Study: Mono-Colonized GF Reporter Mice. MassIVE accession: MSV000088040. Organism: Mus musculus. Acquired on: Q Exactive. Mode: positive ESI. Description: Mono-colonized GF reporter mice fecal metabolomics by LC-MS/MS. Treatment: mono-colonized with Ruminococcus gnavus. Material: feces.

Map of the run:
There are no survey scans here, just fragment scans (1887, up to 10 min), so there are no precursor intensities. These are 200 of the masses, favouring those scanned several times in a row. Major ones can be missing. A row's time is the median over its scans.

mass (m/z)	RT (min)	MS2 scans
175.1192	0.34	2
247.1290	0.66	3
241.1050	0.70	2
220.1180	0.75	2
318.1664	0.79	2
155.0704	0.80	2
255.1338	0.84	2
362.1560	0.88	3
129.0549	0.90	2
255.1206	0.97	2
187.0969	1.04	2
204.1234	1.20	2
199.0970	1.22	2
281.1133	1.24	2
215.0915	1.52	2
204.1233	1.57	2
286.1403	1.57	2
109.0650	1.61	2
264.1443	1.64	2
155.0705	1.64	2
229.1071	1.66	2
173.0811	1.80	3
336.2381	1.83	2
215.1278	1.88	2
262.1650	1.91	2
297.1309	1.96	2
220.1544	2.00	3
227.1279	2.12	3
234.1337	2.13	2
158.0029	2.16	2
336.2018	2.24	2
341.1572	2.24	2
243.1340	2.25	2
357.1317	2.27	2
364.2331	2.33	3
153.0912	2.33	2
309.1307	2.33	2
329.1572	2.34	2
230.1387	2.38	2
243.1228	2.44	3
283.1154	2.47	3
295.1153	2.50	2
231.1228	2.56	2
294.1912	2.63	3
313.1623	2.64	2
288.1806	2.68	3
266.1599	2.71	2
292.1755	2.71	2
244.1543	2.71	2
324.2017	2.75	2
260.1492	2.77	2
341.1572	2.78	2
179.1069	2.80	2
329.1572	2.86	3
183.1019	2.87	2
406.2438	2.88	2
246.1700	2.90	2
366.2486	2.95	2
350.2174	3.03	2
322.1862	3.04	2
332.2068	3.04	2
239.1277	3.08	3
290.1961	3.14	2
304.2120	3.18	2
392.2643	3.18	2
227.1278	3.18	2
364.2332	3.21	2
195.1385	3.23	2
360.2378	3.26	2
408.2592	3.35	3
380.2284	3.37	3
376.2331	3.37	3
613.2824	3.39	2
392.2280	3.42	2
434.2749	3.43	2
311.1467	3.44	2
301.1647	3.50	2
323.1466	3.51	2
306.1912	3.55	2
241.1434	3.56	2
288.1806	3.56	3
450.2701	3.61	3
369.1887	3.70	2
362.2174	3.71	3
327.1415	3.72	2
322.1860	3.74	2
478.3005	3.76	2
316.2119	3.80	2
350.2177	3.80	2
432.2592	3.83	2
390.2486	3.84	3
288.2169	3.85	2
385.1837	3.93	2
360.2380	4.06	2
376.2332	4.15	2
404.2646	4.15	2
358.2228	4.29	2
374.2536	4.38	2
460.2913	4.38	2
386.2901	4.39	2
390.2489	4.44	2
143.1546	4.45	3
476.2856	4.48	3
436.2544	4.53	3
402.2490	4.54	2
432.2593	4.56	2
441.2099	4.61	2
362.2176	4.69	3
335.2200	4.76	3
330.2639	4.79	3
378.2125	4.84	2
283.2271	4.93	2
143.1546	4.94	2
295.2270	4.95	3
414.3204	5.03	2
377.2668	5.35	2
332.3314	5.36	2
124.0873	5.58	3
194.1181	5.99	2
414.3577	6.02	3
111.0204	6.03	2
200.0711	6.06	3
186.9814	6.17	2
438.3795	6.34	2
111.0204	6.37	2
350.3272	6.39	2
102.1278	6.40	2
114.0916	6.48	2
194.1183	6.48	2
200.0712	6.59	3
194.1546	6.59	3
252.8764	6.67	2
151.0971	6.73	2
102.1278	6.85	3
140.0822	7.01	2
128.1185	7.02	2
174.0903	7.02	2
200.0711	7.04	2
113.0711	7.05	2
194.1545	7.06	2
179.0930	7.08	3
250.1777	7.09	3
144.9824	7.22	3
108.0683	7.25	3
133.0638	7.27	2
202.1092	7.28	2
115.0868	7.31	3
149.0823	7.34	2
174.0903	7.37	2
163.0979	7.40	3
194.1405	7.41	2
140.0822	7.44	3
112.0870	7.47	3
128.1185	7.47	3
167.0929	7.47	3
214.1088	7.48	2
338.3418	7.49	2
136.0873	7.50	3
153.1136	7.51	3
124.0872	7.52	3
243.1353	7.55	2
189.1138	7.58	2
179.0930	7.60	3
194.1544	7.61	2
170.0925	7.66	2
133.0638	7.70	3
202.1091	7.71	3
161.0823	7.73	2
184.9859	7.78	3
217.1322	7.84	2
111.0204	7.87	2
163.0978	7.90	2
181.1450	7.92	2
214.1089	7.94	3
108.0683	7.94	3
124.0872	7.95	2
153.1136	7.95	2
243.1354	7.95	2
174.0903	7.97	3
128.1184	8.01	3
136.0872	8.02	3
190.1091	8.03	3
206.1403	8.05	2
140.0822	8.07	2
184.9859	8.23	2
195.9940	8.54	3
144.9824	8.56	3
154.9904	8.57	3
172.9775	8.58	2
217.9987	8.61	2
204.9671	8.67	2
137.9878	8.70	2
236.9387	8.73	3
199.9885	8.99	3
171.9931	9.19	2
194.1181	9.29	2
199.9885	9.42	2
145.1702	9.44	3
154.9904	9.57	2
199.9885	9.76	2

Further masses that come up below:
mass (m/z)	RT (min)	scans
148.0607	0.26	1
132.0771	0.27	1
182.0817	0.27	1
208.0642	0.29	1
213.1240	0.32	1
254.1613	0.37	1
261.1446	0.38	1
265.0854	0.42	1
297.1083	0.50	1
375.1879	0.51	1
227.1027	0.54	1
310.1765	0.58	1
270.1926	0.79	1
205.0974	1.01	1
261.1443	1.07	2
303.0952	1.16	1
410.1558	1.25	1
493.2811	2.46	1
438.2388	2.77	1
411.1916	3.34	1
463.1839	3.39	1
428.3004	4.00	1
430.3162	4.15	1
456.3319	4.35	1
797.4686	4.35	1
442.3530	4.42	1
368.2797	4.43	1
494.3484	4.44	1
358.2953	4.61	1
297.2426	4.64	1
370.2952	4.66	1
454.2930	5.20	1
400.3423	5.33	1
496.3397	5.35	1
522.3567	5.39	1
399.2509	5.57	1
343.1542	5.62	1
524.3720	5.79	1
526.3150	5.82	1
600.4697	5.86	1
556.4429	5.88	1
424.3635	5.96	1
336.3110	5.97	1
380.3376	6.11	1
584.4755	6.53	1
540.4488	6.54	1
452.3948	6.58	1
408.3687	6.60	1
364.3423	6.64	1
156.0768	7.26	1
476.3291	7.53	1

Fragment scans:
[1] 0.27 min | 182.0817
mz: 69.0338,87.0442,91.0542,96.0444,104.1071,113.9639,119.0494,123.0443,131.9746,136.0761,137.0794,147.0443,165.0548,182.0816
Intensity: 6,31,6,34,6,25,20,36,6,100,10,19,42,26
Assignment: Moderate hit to Tyrosine, NC(Cc1ccc(O)cc1)C(=O)O; C9H11NO3 as [M+H]+. The formula is firmer than the structure. Class: Organic acids and derivatives > Carboxylic acids and derivatives.
Peak formulas, by exact mass:
  m/z 182.0816 C9H12NO3+ (precursor)
  m/z 165.0548 C9H9O3+ (NH3 lost)
  m/z 147.0443 C9H7O2+ (H2O + NH3 lost)
  m/z 136.0761 C8H10NO+ (CH2O2 lost)
  m/z 123.0443 C7H7O2+ (C2H5NO lost)
  m/z 119.0494 C8H7O+ (CH5NO2 lost)
  m/z 91.0542 C7H7+ (C2H5NO3 lost)

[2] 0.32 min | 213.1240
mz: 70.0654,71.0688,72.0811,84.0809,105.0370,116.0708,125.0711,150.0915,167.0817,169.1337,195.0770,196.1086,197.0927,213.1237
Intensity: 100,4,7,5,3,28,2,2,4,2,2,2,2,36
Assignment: Tentatively Pro-Pro, O=C(O)C1CCCN1C(=O)C1CCCN1 or a related isomer (C10H16N2O3, [M+H]+). Estimated probability 0.57. Class: Carboxylic acids and derivatives.
Peak formulas, by exact mass:
  m/z 213.1237 C10H17N2O3+ (precursor)
  m/z 116.0708 C5H10NO2+ (C5H7NO lost)
  m/z 84.0809 C5H10N+
  m/z 72.0811 C4H10N+
  m/z 70.0654 C4H8N+

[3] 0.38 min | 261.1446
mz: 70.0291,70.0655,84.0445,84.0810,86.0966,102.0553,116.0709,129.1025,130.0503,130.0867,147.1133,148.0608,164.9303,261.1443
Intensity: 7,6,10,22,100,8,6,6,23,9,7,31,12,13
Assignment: [M+H]+ of C11H20N2O5. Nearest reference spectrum Leu-Glu, CC(C)CC(N)C(=O)NC(CCC(=O)O)C(=O)O; the fit is partial, so an isomer is as likely. Belongs to Organic acids and derivatives / Carboxylic acids and derivatives.
Peak formulas, by exact mass:
  m/z 261.1443 C11H21N2O5+ (precursor)
  m/z 148.0608 C5H10NO4+
  m/z 147.1133 C6H15N2O2+
  m/z 130.0867 C6H12NO2+
  m/z 130.0503 C5H8NO3+
  m/z 129.1025 C6H13N2O+
  m/z 116.0709 C5H10NO2+
  m/z 102.0553 C4H8NO2+
  m/z 86.0966 C5H12N+
  m/z 84.0810 C5H10N+
  m/z 84.0445 C4H6NO+
  m/z 70.0655 C4H8N+

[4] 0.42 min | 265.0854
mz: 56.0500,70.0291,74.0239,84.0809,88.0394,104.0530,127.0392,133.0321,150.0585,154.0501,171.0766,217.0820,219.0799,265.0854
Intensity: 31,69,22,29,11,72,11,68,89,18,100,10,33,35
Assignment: Likely CSCCC(NC(=O)CC(N)C(=O)O)C(=O)O (C9H16N2O5S, [M+H]+). Estimated probability 0.78.
Peak formulas, by exact mass:
  m/z 265.0854 C9H17N2O5S+ (precursor)
  m/z 219.0799 C8H15N2O3S+ (CH2O2 lost)
  m/z 217.0820 C8H13N2O5+ (CH4S lost)
  m/z 171.0766 C7H11N2O3+ (C2H6O2S lost)
  m/z 154.0501 C7H8NO3+
  m/z 150.0585 C5H12NO2S+
  m/z 133.0321 C5H9O2S+
  m/z 127.0392 C6H7O3+
  m/z 104.0530 C4H10NS+
  m/z 88.0394 C3H6NO2+
  m/z 84.0809 C5H10N+
  m/z 74.0239 C2H4NO2+
  m/z 70.0291 C3H4NO+
  m/z 56.0500 C3H6N+
Candidates for C9H16N2O5S [M+H]+, with the chance of each:
  0.78 CSCCC(NC(=O)CC(N)C(=O)O)C(=O)O
  0.22 not listed

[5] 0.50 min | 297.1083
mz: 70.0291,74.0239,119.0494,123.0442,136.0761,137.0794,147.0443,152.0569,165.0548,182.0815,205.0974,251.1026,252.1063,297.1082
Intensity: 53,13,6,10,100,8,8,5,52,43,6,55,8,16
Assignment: Tentatively NC(CC(=O)NC(Cc1ccc(O)cc1)C(=O)O)C(=O)O (C13H16N2O6, [M+H]+). Estimated probability 0.62.
Peak formulas, by exact mass:
  m/z 297.1082 C13H17N2O6+ (precursor)
  m/z 251.1026 C12H15N2O4+ (CH2O2 lost)
  m/z 205.0974 C11H13N2O2+ (C2H4O4 lost)
  m/z 182.0815 C9H12NO3+
  m/z 165.0548 C9H9O3+
  m/z 147.0443 C9H7O2+
  m/z 136.0761 C8H10NO+
  m/z 123.0442 C7H7O2+
  m/z 119.0494 C8H7O+
  m/z 74.0239 C2H4NO2+
  m/z 70.0291 C3H4NO+
Candidates for C13H16N2O6 [M+H]+, with the chance of each:
  0.62 NC(CC(=O)NC(Cc1ccc(O)cc1)C(=O)O)C(=O)O
  0.09 Aspartyltyrosine, NC(CC(=O)O)C(=O)NC(Cc1ccc(O)cc1)C(=O)O
  0.29 not listed

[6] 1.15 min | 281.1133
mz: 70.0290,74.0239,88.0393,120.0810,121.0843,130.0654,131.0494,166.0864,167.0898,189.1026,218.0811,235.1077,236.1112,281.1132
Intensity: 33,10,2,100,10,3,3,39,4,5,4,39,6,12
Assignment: Tentatively beta-aspartyl-phenylalanine, NC(CC(=O)NC(Cc1ccccc1)C(=O)O)C(=O)O (C13H16N2O5, [M+H]+). Estimated probability 0.62.
Peak formulas, by exact mass:
  m/z 281.1132 C13H17N2O5+ (precursor)
  m/z 235.1077 C12H15N2O3+ (CH2O2 lost)
  m/z 189.1026 C11H13N2O+ (C2H4O4 lost)
  m/z 166.0864 C9H12NO2+
  m/z 120.0810 C8H10N+
  m/z 74.0239 C2H4NO2+
  m/z 70.0290 C3H4NO+
Candidates for C13H16N2O5 [M+H]+, with the chance of each:
  0.62 beta-aspartyl-phenylalanine, NC(CC(=O)NC(Cc1ccccc1)C(=O)O)C(=O)O
  0.05 Asp-Phe, NC(CC(=O)O)C(=O)NC(Cc1ccccc1)C(=O)O
  0.33 not listed

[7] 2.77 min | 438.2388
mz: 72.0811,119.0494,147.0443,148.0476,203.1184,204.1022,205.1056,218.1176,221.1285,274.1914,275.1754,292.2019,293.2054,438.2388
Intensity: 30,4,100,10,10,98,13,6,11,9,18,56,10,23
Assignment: [M+H]+ of Dicoumaroyl Spermidine (C25H31N3O4); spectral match. c1(C=CC(=O)NCCCNCCCCNC(=O)C=Cc2ccc(O)cc2)ccc(O)cc1. Compound class: Benzenoids / Benzene and substituted derivatives.
Peak formulas, by exact mass:
  m/z 438.2388 C25H32N3O4+ (precursor)
  m/z 292.2019 C16H26N3O2+
  m/z 275.1754 C16H23N2O2+
  m/z 274.1914 C16H24N3O+
  m/z 221.1285 C12H17N2O2+
  m/z 204.1022 C12H14NO2+
  m/z 203.1184 C12H15N2O+
  m/z 147.0443 C9H7O2+ coumaroyl acylium
  m/z 119.0494 C8H7O+
  m/z 72.0811 C4H10N+

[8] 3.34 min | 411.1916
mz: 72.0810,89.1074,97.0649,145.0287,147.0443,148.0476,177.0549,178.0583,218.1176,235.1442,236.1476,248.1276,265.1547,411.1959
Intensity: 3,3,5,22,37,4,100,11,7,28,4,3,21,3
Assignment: Likely COc1cc(C=CC(=O)NCCCCNC(=O)C=Cc2ccc(O)cc2)ccc1O (C23H26N2O5, [M+H]+). Estimated probability 0.71. Class: Cinnamic acids and derivatives.
Peak formulas, by exact mass:
  m/z 411.1959 C23H27N2O5+ (precursor)
  m/z 265.1547 C14H21N2O3+
  m/z 235.1442 C13H19N2O2+
  m/z 218.1176 C13H16NO2+
  m/z 177.0549 C10H9O3+ feruloyl acylium
  m/z 147.0443 C9H7O2+ coumaroyl acylium
  m/z 145.0287 C9H5O2+
  m/z 97.0649 C6H9O+
Candidates for C23H26N2O5 [M+H]+, with the chance of each:
  0.71 COc1cc(C=CC(=O)NCCCCNC(=O)C=Cc2ccc(O)cc2)ccc1O
  0.04 Coumaroyl feruloylputrescine, COc1cc(C=CC(=O)N(CCCCN)C(=O)C=Cc2ccc(O)cc2)ccc1O
  0.25 not listed

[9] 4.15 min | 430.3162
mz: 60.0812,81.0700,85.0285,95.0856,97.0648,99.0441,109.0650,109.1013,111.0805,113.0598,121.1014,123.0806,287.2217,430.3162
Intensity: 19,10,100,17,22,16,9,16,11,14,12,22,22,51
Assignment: Fragments are those of a acylcarnitine. Mass fits CAR 16:1;O2, C23H43NO6, as [M+H]+. Only the carbons, unsaturation and extra oxygens of the chain are known.
Peak formulas, by exact mass:
  m/z 430.3162 C23H44NO6+ (precursor)
  m/z 287.2217 C16H31O4+
  m/z 113.0598 C6H9O2+
  m/z 111.0805 C7H11O+
  m/z 109.1013 C8H13+
  m/z 109.0650 C7H9O+
  m/z 99.0441 C5H7O2+
  m/z 97.0648 C6H9O+
  m/z 95.0856 C7H11+
  m/z 85.0285 C4H5O2+
  m/z 81.0700 C6H9+
  m/z 60.0812 C3H10N+

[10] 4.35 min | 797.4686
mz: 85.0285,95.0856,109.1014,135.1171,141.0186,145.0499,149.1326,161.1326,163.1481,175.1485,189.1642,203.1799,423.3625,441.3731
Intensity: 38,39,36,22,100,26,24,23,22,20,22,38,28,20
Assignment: Tentatively Soyasaponin III, CC1(C)CC(O)C2(C)CCC3(C)C(=CCC4C5(C)CCC(OC6OC(C(=O)O)C(O)C(O)C6OC6OC(CO)C(O)C(O)C6O)C(C)(CO)C5CCC43C)C2C1 or a related isomer (C42H68O14, [M+H]+). Estimated probability 0.52.
Peak formulas, by exact mass:
  m/z 441.3731 C30H49O2+
  m/z 423.3625 C30H47O+
  m/z 203.1799 C15H23+
  m/z 189.1642 C14H21+
  m/z 175.1485 C13H19+
  m/z 163.1481 C12H19+
  m/z 161.1326 C12H17+
  m/z 149.1326 C11H17+
  m/z 145.0499 C6H9O4+
  m/z 141.0186 C6H5O4+
  m/z 135.1171 C10H15+
  m/z 109.1014 C8H13+
  m/z 95.0856 C7H11+
  m/z 85.0285 C4H5O2+
Candidates for C42H68O14 [M+H]+, with the chance of each:
  0.29 Soyasaponin III, CC1(C)CC(O)C2(C)CCC3(C)C(=CCC4C5(C)CCC(OC6OC(C(=O)O)C(O)C(O)C6OC6OC(CO)C(O)C(O)C6O)C(C)(CO)C5CCC43C)C2C1
  0.71 not listed

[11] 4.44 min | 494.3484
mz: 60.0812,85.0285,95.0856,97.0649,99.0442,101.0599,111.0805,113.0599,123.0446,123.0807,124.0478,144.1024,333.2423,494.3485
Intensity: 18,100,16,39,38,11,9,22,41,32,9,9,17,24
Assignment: Fragments are those of a acylcarnitine. Mass fits CAR 21:4;O2, C28H47NO6, as [M+H]+. Only the carbons, unsaturation and extra oxygens of the chain are known.
Peak formulas, by exact mass:
  m/z 494.3485 C28H48NO6+ (precursor)
  m/z 333.2423 C21H33O3+
  m/z 144.1024 C7H14NO2+
  m/z 123.0446 C7H7O2+
  m/z 113.0599 C6H9O2+
  m/z 111.0805 C7H11O+
  m/z 101.0599 C5H9O2+
  m/z 99.0442 C5H7O2+
  m/z 97.0649 C6H9O+
  m/z 95.0856 C7H11+
  m/z 85.0285 C4H5O2+
  m/z 60.0812 C3H10N+

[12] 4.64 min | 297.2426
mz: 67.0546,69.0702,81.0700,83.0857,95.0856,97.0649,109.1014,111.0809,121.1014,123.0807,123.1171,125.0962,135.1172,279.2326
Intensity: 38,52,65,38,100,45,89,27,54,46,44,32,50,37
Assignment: Tentatively the lipid FA 18:1;O2 (C18H34O4, [M+H-H2O]+). Estimated probability 0.53.
Peak formulas, by exact mass:
  m/z 279.2326 C18H31O2+ (H2O lost)
  m/z 135.1172 C10H15+
  m/z 125.0962 C8H13O+
  m/z 123.1171 C9H15+
  m/z 111.0809 C7H11O+
  m/z 109.1014 C8H13+
  m/z 97.0649 C6H9O+
  m/z 95.0856 C7H11+
  m/z 83.0857 C6H11+
  m/z 81.0700 C6H9+
  m/z 69.0702 C5H9+
  m/z 67.0546 C5H7+

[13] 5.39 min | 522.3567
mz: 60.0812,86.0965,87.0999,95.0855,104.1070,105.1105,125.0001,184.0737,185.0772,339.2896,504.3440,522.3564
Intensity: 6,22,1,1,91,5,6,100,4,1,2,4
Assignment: [M+H]+ of LPC 18:1, C26H52NO7P (rule-based lipid annotation).
Peak formulas, by exact mass:
  m/z 522.3564 C26H53NO7P+ (precursor)
  m/z 184.0737 C5H15NO4P+
  m/z 125.0001 C2H6O4P+
  m/z 104.1070 C5H14NO+
  m/z 86.0965 C5H12N+
  m/z 60.0812 C3H10N+

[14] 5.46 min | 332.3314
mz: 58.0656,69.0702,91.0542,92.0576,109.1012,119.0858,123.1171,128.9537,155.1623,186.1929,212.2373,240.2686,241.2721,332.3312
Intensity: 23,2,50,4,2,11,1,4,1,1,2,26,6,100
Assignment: Benzyl-dimethyl-tetradecylammonium, CCCCCCCCCCCCCC[N+](C)(C)Cc1ccccc1 or a close isomer (C23H42N, [M]+). Estimated probability 0.94. Class: Benzene and substituted derivatives.
Peak formulas, by exact mass:
  m/z 332.3312 C23H42N+ (precursor)
  m/z 240.2686 C16H34N+ (C7H8 lost)
  m/z 119.0858 C9H11+
  m/z 109.1012 C8H13+
  m/z 91.0542 C7H7+
  m/z 58.0656 C3H8N+

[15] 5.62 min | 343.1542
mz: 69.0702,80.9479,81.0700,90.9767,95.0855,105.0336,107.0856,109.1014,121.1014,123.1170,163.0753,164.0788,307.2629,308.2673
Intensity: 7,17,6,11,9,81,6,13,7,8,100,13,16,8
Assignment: Tentatively Di(propylene glycol) dibenzoate, CC(COCC(C)OC(=O)c1ccccc1)OC(=O)c1ccccc1 or a related isomer (C20H22O5, [M+H]+). Estimated probability 0.58.
Peak formulas, by exact mass:
  m/z 163.0753 C10H11O2+
  m/z 123.1170 C9H15+
  m/z 109.1014 C8H13+
  m/z 107.0856 C8H11+
  m/z 105.0336 C7H5O+
  m/z 95.0855 C7H11+
  m/z 81.0700 C6H9+
  m/z 69.0702 C5H9+
Candidates for C20H22O5 [M+H]+, with the chance of each:
  0.37 Di(propylene glycol) dibenzoate, CC(COCC(C)OC(=O)c1ccccc1)OC(=O)c1ccccc1
  0.22 2-(2-benzoyloxypropoxy)propyl benzoate, CC(COC(=O)c1ccccc1)OCC(C)OC(=O)c1ccccc1
  0.11 3-(3-benzoyloxypropoxy)propyl benzoate, O=C(OCCCOCCCOC(=O)c1ccccc1)c1ccccc1
  0.30 not listed

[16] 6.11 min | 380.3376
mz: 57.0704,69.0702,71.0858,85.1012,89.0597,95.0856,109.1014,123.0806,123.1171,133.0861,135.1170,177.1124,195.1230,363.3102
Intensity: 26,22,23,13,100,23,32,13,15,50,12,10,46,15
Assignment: Tentatively 3,6,9,12-Tetraoxatetracosan-1-ol, CCCCCCCCCCCCOCCOCCOCCOCCO or a related isomer (C20H42O5, [M+NH4]+). Estimated probability 0.53. Class: Organooxygen compounds.
Peak formulas, by exact mass:
  m/z 363.3102 C20H43O5+ (NH3 lost)
  m/z 195.1230 C8H19O5+
  m/z 135.1170 C10H15+
  m/z 123.1171 C9H15+
  m/z 109.1014 C8H13+
  m/z 95.0856 C7H11+
  m/z 85.1012 C6H13+
  m/z 71.0858 C5H11+
  m/z 69.0702 C5H9+
  m/z 57.0704 C4H9+

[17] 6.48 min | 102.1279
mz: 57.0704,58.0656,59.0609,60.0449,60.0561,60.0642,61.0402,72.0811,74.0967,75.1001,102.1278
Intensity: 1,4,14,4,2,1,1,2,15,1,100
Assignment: Likely Triethylamine, CCN(CC)CC (C6H15N, [M+H]+). Estimated probability 0.80. Class: Organonitrogen compounds.
Peak formulas, by exact mass:
  m/z 102.1278 C6H16N+ (precursor)
  m/z 74.0967 C4H12N+ (C2H4 lost)
  m/z 72.0811 C4H10N+ (C2H6 lost)
  m/z 58.0656 C3H8N+ (C3H8 lost)
  m/z 57.0704 C4H9+ (C2H7N lost)
Candidates for C6H15N [M+H]+, with the chance of each:
  0.80 Triethylamine, CCN(CC)CC
  0.20 not listed

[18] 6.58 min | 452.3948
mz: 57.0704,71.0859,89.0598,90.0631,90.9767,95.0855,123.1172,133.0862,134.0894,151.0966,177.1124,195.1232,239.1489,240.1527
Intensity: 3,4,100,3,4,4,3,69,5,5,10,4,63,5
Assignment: Likely CCCCCCCCCCCCCCOCCOCCOCCOCCOCCO or a close isomer (C24H50O6, [M+NH4]+). Estimated probability 0.74. Class: Organooxygen compounds.
Peak formulas, by exact mass:
  m/z 239.1489 C10H23O6+
  m/z 195.1232 C8H19O5+
  m/z 151.0966 C6H15O4+
  m/z 71.0859 C5H11+

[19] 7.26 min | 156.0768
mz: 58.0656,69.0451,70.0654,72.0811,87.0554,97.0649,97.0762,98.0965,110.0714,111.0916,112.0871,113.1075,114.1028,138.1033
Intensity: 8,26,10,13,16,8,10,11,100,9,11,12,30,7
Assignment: Tentatively histidine, NC(Cc1c[nH]cn1)C(=O)O (C6H9N3O2, [M+H]+). Estimated probability 0.63.
Peak formulas, by exact mass:
  m/z 112.0871 C5H10N3+ (CO2 lost)
  m/z 110.0714 C5H8N3+ (CH2O2 lost)
  m/z 97.0762 C5H9N2+ (CHNO2 lost)
  m/z 87.0554 C3H7N2O+ (C3H3NO lost)
  m/z 72.0811 C4H10N+ (C2N2O2 lost)
  m/z 70.0654 C4H8N+ (C2H2N2O2 lost)
  m/z 69.0451 C3H5N2+ (C3H5NO2 lost)
  m/z 58.0656 C3H8N+ (C3H2N2O2 lost)
Candidates for C6H9N3O2 [M+H]+, with the chance of each:
  0.63 histidine, NC(Cc1c[nH]cn1)C(=O)O
  0.37 not listed

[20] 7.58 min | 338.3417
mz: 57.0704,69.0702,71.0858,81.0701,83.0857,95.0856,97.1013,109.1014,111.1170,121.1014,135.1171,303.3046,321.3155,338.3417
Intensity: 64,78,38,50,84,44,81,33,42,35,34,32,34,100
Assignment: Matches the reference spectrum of FA 22:1 amide: C22H43NO, ion [M+H]+. The chain is known only by its carbons and double bonds. (fatty acid amide).
Peak formulas, by exact mass:
  m/z 338.3417 C22H44NO+ (precursor)
  m/z 321.3155 C22H41O+ (NH3 lost)
  m/z 303.3046 C22H39+ (H2O + NH3 lost)
  m/z 135.1171 C10H15+
  m/z 111.1170 C8H15+
  m/z 109.1014 C8H13+
  m/z 97.1013 C7H13+
  m/z 95.0856 C7H11+
  m/z 83.0857 C6H11+
  m/z 81.0701 C6H9+
  m/z 71.0858 C5H11+
  m/z 69.0702 C5H9+
  m/z 57.0704 C4H9+

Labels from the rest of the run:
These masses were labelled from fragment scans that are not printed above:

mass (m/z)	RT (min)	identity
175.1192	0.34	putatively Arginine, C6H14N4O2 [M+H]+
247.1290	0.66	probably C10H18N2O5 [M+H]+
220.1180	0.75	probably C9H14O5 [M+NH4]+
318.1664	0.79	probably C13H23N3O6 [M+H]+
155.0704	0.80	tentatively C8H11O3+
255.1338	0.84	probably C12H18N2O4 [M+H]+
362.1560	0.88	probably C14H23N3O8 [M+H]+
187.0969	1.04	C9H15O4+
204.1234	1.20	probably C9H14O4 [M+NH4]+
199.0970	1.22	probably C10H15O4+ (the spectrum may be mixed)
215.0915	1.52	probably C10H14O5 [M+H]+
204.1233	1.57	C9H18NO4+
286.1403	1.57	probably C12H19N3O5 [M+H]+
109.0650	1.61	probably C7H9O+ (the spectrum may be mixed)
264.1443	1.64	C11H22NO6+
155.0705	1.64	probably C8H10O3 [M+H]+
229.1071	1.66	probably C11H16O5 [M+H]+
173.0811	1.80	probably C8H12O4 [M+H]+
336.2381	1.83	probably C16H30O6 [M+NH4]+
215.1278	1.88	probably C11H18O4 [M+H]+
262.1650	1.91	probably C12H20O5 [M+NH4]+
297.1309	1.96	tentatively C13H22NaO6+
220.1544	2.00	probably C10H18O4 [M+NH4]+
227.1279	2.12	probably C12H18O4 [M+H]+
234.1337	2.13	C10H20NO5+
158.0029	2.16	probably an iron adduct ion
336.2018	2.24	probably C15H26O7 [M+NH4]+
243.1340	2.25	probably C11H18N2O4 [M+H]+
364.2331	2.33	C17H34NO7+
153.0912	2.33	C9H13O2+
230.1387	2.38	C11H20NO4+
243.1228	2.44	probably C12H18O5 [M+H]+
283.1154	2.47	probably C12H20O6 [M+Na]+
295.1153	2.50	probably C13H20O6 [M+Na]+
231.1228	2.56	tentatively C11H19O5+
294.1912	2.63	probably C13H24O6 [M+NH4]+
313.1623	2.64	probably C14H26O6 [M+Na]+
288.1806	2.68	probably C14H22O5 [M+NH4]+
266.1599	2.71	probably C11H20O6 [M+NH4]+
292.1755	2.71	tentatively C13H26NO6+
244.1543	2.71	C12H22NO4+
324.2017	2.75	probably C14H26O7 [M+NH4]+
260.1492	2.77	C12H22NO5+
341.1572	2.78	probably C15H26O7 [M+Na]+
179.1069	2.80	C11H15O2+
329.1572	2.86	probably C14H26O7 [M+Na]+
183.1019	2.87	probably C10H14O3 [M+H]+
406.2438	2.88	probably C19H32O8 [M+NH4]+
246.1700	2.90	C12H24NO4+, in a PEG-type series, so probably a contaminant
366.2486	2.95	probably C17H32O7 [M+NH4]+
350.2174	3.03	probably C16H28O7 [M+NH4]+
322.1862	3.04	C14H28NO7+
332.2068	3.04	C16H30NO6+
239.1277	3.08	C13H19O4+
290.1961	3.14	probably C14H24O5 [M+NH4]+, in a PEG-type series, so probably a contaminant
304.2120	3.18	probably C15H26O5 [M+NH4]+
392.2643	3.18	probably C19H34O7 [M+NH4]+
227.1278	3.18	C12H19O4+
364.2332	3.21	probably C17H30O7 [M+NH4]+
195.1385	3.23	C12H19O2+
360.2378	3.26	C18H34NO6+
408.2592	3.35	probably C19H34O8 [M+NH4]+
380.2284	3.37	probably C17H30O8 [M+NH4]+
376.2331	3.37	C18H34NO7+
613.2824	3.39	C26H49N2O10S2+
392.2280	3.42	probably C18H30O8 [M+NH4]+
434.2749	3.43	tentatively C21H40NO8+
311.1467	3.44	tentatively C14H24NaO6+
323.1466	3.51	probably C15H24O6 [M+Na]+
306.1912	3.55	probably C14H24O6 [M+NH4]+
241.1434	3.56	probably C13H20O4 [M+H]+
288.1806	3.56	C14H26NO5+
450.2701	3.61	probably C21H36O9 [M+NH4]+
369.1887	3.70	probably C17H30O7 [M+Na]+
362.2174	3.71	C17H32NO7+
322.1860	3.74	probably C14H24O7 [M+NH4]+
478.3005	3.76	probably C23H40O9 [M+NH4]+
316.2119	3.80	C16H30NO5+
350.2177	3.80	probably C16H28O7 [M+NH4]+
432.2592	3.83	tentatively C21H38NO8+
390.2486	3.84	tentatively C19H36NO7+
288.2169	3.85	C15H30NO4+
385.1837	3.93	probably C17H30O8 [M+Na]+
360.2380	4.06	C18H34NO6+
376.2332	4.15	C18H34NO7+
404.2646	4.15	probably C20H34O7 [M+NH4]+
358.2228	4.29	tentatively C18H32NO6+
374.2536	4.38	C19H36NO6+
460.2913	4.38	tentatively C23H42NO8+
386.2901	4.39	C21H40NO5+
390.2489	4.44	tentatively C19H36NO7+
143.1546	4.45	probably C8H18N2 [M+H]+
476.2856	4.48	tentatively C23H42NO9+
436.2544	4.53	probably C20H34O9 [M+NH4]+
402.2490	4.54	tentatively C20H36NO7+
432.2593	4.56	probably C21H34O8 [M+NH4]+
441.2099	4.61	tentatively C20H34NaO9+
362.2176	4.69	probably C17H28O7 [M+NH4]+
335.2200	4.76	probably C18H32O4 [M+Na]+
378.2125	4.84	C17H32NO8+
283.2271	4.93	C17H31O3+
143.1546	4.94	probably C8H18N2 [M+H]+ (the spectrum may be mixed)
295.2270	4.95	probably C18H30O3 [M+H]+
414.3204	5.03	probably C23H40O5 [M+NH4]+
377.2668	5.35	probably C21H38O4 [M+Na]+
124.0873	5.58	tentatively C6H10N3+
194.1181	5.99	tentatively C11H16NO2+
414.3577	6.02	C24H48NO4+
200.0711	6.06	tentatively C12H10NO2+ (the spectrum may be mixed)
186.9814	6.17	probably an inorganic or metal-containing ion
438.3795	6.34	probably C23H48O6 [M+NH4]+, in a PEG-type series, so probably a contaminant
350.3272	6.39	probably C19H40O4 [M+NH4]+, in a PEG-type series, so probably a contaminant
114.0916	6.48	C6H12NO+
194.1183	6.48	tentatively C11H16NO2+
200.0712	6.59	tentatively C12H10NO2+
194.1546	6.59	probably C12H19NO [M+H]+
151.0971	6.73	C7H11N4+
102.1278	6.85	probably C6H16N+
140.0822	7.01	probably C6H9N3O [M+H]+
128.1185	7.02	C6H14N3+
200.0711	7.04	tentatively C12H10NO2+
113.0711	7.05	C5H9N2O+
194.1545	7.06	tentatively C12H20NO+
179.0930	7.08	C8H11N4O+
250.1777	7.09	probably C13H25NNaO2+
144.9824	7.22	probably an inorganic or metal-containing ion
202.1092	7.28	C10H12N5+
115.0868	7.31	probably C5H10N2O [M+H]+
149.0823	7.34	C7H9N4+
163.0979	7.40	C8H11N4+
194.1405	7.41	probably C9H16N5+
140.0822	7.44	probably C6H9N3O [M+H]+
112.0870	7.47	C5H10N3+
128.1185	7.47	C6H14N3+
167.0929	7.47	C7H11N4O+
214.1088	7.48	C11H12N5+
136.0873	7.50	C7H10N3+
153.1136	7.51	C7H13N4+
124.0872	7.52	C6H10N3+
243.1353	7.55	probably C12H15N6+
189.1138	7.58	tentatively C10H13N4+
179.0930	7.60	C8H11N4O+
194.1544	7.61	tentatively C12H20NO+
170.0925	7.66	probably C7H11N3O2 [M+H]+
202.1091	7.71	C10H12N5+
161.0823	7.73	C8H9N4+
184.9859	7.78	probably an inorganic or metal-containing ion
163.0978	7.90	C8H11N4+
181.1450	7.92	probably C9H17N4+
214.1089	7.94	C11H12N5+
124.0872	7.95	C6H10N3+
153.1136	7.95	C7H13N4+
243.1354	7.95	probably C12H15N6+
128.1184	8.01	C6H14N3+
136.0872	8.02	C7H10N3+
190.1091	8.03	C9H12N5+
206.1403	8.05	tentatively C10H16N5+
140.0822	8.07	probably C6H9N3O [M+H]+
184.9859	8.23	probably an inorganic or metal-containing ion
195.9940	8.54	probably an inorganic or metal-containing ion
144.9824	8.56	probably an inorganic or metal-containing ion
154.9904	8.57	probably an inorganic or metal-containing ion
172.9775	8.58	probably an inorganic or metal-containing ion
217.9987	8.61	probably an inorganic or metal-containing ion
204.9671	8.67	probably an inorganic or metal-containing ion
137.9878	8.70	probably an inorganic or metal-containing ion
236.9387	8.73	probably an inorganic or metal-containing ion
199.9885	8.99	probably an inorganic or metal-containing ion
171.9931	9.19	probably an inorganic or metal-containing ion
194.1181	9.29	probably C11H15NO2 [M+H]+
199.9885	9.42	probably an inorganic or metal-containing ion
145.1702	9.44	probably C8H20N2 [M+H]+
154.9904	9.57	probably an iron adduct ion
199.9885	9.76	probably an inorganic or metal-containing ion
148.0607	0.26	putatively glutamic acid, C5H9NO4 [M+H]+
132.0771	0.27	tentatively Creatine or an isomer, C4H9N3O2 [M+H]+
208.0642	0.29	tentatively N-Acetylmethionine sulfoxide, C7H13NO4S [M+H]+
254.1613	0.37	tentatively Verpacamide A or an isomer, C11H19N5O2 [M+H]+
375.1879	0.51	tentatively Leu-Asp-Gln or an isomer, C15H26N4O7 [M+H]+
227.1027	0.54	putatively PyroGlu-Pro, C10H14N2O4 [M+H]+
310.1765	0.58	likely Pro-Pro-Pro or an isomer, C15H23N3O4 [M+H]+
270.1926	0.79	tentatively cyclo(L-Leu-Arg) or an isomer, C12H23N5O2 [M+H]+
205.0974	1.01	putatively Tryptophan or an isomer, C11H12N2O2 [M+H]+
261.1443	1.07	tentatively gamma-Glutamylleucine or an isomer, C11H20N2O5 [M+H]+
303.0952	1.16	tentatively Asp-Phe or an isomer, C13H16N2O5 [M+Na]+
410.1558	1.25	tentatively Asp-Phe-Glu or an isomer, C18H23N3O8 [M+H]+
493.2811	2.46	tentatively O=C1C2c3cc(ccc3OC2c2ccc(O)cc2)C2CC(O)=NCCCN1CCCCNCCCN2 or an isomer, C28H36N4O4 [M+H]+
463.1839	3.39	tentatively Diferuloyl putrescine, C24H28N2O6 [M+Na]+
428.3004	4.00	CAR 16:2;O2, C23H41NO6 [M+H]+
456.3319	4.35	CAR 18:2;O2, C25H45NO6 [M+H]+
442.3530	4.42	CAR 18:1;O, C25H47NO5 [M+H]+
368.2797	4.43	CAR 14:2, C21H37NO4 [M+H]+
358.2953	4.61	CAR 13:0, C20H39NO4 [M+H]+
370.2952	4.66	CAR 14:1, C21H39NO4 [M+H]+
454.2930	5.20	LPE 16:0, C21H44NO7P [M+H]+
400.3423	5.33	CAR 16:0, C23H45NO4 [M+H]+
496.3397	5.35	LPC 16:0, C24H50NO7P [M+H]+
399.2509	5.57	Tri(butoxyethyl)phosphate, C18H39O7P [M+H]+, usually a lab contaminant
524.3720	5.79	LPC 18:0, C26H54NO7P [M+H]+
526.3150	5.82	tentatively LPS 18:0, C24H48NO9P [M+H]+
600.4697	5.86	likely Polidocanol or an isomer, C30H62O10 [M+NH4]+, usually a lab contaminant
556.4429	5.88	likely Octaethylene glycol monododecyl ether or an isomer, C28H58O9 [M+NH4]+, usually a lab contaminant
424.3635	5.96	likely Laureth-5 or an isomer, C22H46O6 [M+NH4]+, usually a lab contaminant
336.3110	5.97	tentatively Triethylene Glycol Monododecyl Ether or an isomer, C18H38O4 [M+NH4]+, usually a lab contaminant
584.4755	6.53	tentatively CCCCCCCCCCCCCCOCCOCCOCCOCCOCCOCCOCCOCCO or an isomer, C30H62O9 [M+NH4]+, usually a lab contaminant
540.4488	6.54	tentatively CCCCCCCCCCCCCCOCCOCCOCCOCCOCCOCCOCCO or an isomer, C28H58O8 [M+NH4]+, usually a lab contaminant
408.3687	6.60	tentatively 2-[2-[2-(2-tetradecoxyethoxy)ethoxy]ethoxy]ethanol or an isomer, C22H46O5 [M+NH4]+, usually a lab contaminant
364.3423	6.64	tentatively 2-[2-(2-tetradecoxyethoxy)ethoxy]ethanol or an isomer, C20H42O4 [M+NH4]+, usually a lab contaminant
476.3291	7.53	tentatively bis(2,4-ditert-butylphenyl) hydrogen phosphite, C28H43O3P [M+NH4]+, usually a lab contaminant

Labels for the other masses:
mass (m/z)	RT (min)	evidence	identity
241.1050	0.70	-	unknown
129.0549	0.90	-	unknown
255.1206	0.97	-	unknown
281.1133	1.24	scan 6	tentatively beta-aspartyl-phenylalanine, C13H16N2O5 [M+H]+
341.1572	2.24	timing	probably [M+Na]+ of the molecule that gives 336.2018 (C15H26O7)
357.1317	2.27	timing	probably [M+K]+ of the molecule that gives 336.2018 (C15H26O7)
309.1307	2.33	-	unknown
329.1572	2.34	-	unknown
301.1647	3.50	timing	probably [M+H]+ of the molecule that gives 323.1466 (C15H24O6)
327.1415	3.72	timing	probably [M+Na]+ of the molecule that gives 322.1860 (C14H24O7)
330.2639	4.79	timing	probably [M+NH4]+ of the molecule that gives 335.2200 (C18H32O4)
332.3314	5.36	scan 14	Benzyl-dimethyl-tetradecylammonium or an isomer, C23H42N [M]+, usually a lab contaminant
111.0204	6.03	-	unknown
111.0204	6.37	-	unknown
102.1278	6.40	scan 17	likely Triethylamine, C6H15N [M+H]+, usually a lab contaminant
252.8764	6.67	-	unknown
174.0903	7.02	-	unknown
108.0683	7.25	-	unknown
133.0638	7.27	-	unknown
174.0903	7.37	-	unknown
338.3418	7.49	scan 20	putatively FA 22:1 amide, C22H43NO [M+H]+, usually a lab contaminant
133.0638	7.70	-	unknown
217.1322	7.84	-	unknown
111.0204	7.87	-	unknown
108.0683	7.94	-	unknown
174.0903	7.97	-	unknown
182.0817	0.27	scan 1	tentatively Tyrosine or an isomer, C9H11NO3 [M+H]+
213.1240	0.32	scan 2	tentatively Pro-Pro or an isomer, C10H16N2O3 [M+H]+
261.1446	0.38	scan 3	tentatively Leu-Glu or an isomer, C11H20N2O5 [M+H]+
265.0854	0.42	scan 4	likely CSCCC(NC(=O)CC(N)C(=O)O)C(=O)O, C9H16N2O5S [M+H]+
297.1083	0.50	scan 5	tentatively NC(CC(=O)NC(Cc1ccc(O)cc1)C(=O)O)C(=O)O, C13H16N2O6 [M+H]+
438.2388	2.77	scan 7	putatively Dicoumaroyl Spermidine, C25H31N3O4 [M+H]+
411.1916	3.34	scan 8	likely COc1cc(C=CC(=O)NCCCCNC(=O)C=Cc2ccc(O)cc2)ccc1O, C23H26N2O5 [M+H]+
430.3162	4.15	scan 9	CAR 16:1;O2, C23H43NO6 [M+H]+
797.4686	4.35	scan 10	tentatively Soyasaponin III or an isomer, C42H68O14 [M+H]+
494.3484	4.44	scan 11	CAR 21:4;O2, C28H47NO6 [M+H]+
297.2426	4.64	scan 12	tentatively FA 18:1;O2, C18H34O4 [M+H-H2O]+
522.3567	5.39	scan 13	LPC 18:1, C26H52NO7P [M+H]+
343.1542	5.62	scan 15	tentatively Di(propylene glycol) dibenzoate or an isomer, C20H22O5 [M+H]+, usually a lab contaminant
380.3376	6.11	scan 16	tentatively 3,6,9,12-Tetraoxatetracosan-1-ol or an isomer, C20H42O5 [M+NH4]+, usually a lab contaminant
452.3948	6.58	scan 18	likely CCCCCCCCCCCCCCOCCOCCOCCOCCOCCO or an isomer, C24H50O6 [M+NH4]+, usually a lab contaminant
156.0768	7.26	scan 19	tentatively histidine, C6H9N3O2 [M+H]+

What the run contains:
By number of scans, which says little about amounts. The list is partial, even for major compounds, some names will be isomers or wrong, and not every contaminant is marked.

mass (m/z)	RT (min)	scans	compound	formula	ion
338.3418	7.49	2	putatively FA 22:1 amide, usually a lab contaminant	C22H43NO	[M+H]+
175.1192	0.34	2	putatively Arginine	C6H14N4O2	[M+H]+
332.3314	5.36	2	Benzyl-dimethyl-tetradecylammonium or an isomer, usually a lab contaminant	C23H42N	[M]+
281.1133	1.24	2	tentatively beta-aspartyl-phenylalanine	C13H16N2O5	[M+H]+
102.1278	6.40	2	likely Triethylamine, usually a lab contaminant	C6H15N	[M+H]+
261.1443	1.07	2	tentatively gamma-Glutamylleucine or an isomer	C11H20N2O5	[M+H]+
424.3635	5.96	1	likely Laureth-5 or an isomer, usually a lab contaminant	C22H46O6	[M+NH4]+
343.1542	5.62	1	tentatively Di(propylene glycol) dibenzoate or an isomer, usually a lab contaminant	C20H22O5	[M+H]+
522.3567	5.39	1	LPC 18:1	C26H52NO7P	[M+H]+
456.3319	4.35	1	CAR 18:2;O2	C25H45NO6	[M+H]+
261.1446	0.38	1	tentatively Leu-Glu or an isomer	C11H20N2O5	[M+H]+
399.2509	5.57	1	Tri(butoxyethyl)phosphate, usually a lab contaminant	C18H39O7P	[M+H]+
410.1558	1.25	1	tentatively Asp-Phe-Glu or an isomer	C18H23N3O8	[M+H]+
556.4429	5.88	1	likely Octaethylene glycol monododecyl ether or an isomer, usually a lab contaminant	C28H58O9	[M+NH4]+
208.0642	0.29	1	tentatively N-Acetylmethionine sulfoxide	C7H13NO4S	[M+H]+
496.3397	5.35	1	LPC 16:0	C24H50NO7P	[M+H]+
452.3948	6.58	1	likely CCCCCCCCCCCCCCOCCOCCOCCOCCOCCO or an isomer, usually a lab contaminant	C24H50O6	[M+NH4]+
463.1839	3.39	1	tentatively Diferuloyl putrescine	C24H28N2O6	[M+Na]+
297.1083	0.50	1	tentatively NC(CC(=O)NC(Cc1ccc(O)cc1)C(=O)O)C(=O)O	C13H16N2O6	[M+H]+
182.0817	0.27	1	tentatively Tyrosine or an isomer	C9H11NO3	[M+H]+
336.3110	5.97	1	tentatively Triethylene Glycol Monododecyl Ether or an isomer, usually a lab contaminant	C18H38O4	[M+NH4]+
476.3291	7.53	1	tentatively bis(2,4-ditert-butylphenyl) hydrogen phosphite, usually a lab contaminant	C28H43O3P	[M+NH4]+
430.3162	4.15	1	CAR 16:1;O2	C23H43NO6	[M+H]+
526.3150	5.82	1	tentatively LPS 18:0	C24H48NO9P	[M+H]+
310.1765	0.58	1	likely Pro-Pro-Pro or an isomer	C15H23N3O4	[M+H]+
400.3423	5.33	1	CAR 16:0	C23H45NO4	[M+H]+
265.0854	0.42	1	likely CSCCC(NC(=O)CC(N)C(=O)O)C(=O)O	C9H16N2O5S	[M+H]+
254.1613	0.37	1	tentatively Verpacamide A or an isomer	C11H19N5O2	[M+H]+
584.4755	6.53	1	tentatively CCCCCCCCCCCCCCOCCOCCOCCOCCOCCOCCOCCOCCO or an isomer, usually a lab contaminant	C30H62O9	[M+NH4]+
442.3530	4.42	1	CAR 18:1;O	C25H47NO5	[M+H]+
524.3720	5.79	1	LPC 18:0	C26H54NO7P	[M+H]+
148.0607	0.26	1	putatively glutamic acid	C5H9NO4	[M+H]+
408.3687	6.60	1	tentatively 2-[2-[2-(2-tetradecoxyethoxy)ethoxy]ethoxy]ethanol or an isomer, usually a lab contaminant	C22H46O5	[M+NH4]+
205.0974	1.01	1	putatively Tryptophan or an isomer	C11H12N2O2	[M+H]+
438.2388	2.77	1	putatively Dicoumaroyl Spermidine	C25H31N3O4	[M+H]+
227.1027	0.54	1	putatively PyroGlu-Pro	C10H14N2O4	[M+H]+
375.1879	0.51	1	tentatively Leu-Asp-Gln or an isomer	C15H26N4O7	[M+H]+
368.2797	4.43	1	CAR 14:2	C21H37NO4	[M+H]+
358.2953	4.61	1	CAR 13:0	C20H39NO4	[M+H]+
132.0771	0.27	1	tentatively Creatine or an isomer	C4H9N3O2	[M+H]+
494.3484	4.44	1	CAR 21:4;O2	C28H47NO6	[M+H]+
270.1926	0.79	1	tentatively cyclo(L-Leu-Arg) or an isomer	C12H23N5O2	[M+H]+
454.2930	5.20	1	LPE 16:0	C21H44NO7P	[M+H]+
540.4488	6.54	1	tentatively CCCCCCCCCCCCCCOCCOCCOCCOCCOCCOCCOCCO or an isomer, usually a lab contaminant	C28H58O8	[M+NH4]+
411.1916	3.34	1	likely COc1cc(C=CC(=O)NCCCCNC(=O)C=Cc2ccc(O)cc2)ccc1O	C23H26N2O5	[M+H]+
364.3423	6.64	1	tentatively 2-[2-(2-tetradecoxyethoxy)ethoxy]ethanol or an isomer, usually a lab contaminant	C20H42O4	[M+NH4]+
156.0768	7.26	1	tentatively histidine	C6H9N3O2	[M+H]+
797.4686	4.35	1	tentatively Soyasaponin III or an isomer	C42H68O14	[M+H]+
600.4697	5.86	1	likely Polidocanol or an isomer, usually a lab contaminant	C30H62O10	[M+NH4]+
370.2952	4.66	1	CAR 14:1	C21H39NO4	[M+H]+
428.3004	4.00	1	CAR 16:2;O2	C23H41NO6	[M+H]+
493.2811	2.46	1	tentatively O=C1C2c3cc(ccc3OC2c2ccc(O)cc2)C2CC(O)=NCCCN1CCCCNCCCN2 or an isomer	C28H36N4O4	[M+H]+
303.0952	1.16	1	tentatively Asp-Phe or an isomer	C13H16N2O5	[M+Na]+
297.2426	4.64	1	tentatively FA 18:1;O2	C18H34O4	[M+H-H2O]+
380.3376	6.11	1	tentatively 3,6,9,12-Tetraoxatetracosan-1-ol or an isomer, usually a lab contaminant	C20H42O5	[M+NH4]+
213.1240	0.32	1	tentatively Pro-Pro or an isomer	C10H16N2O3	[M+H]+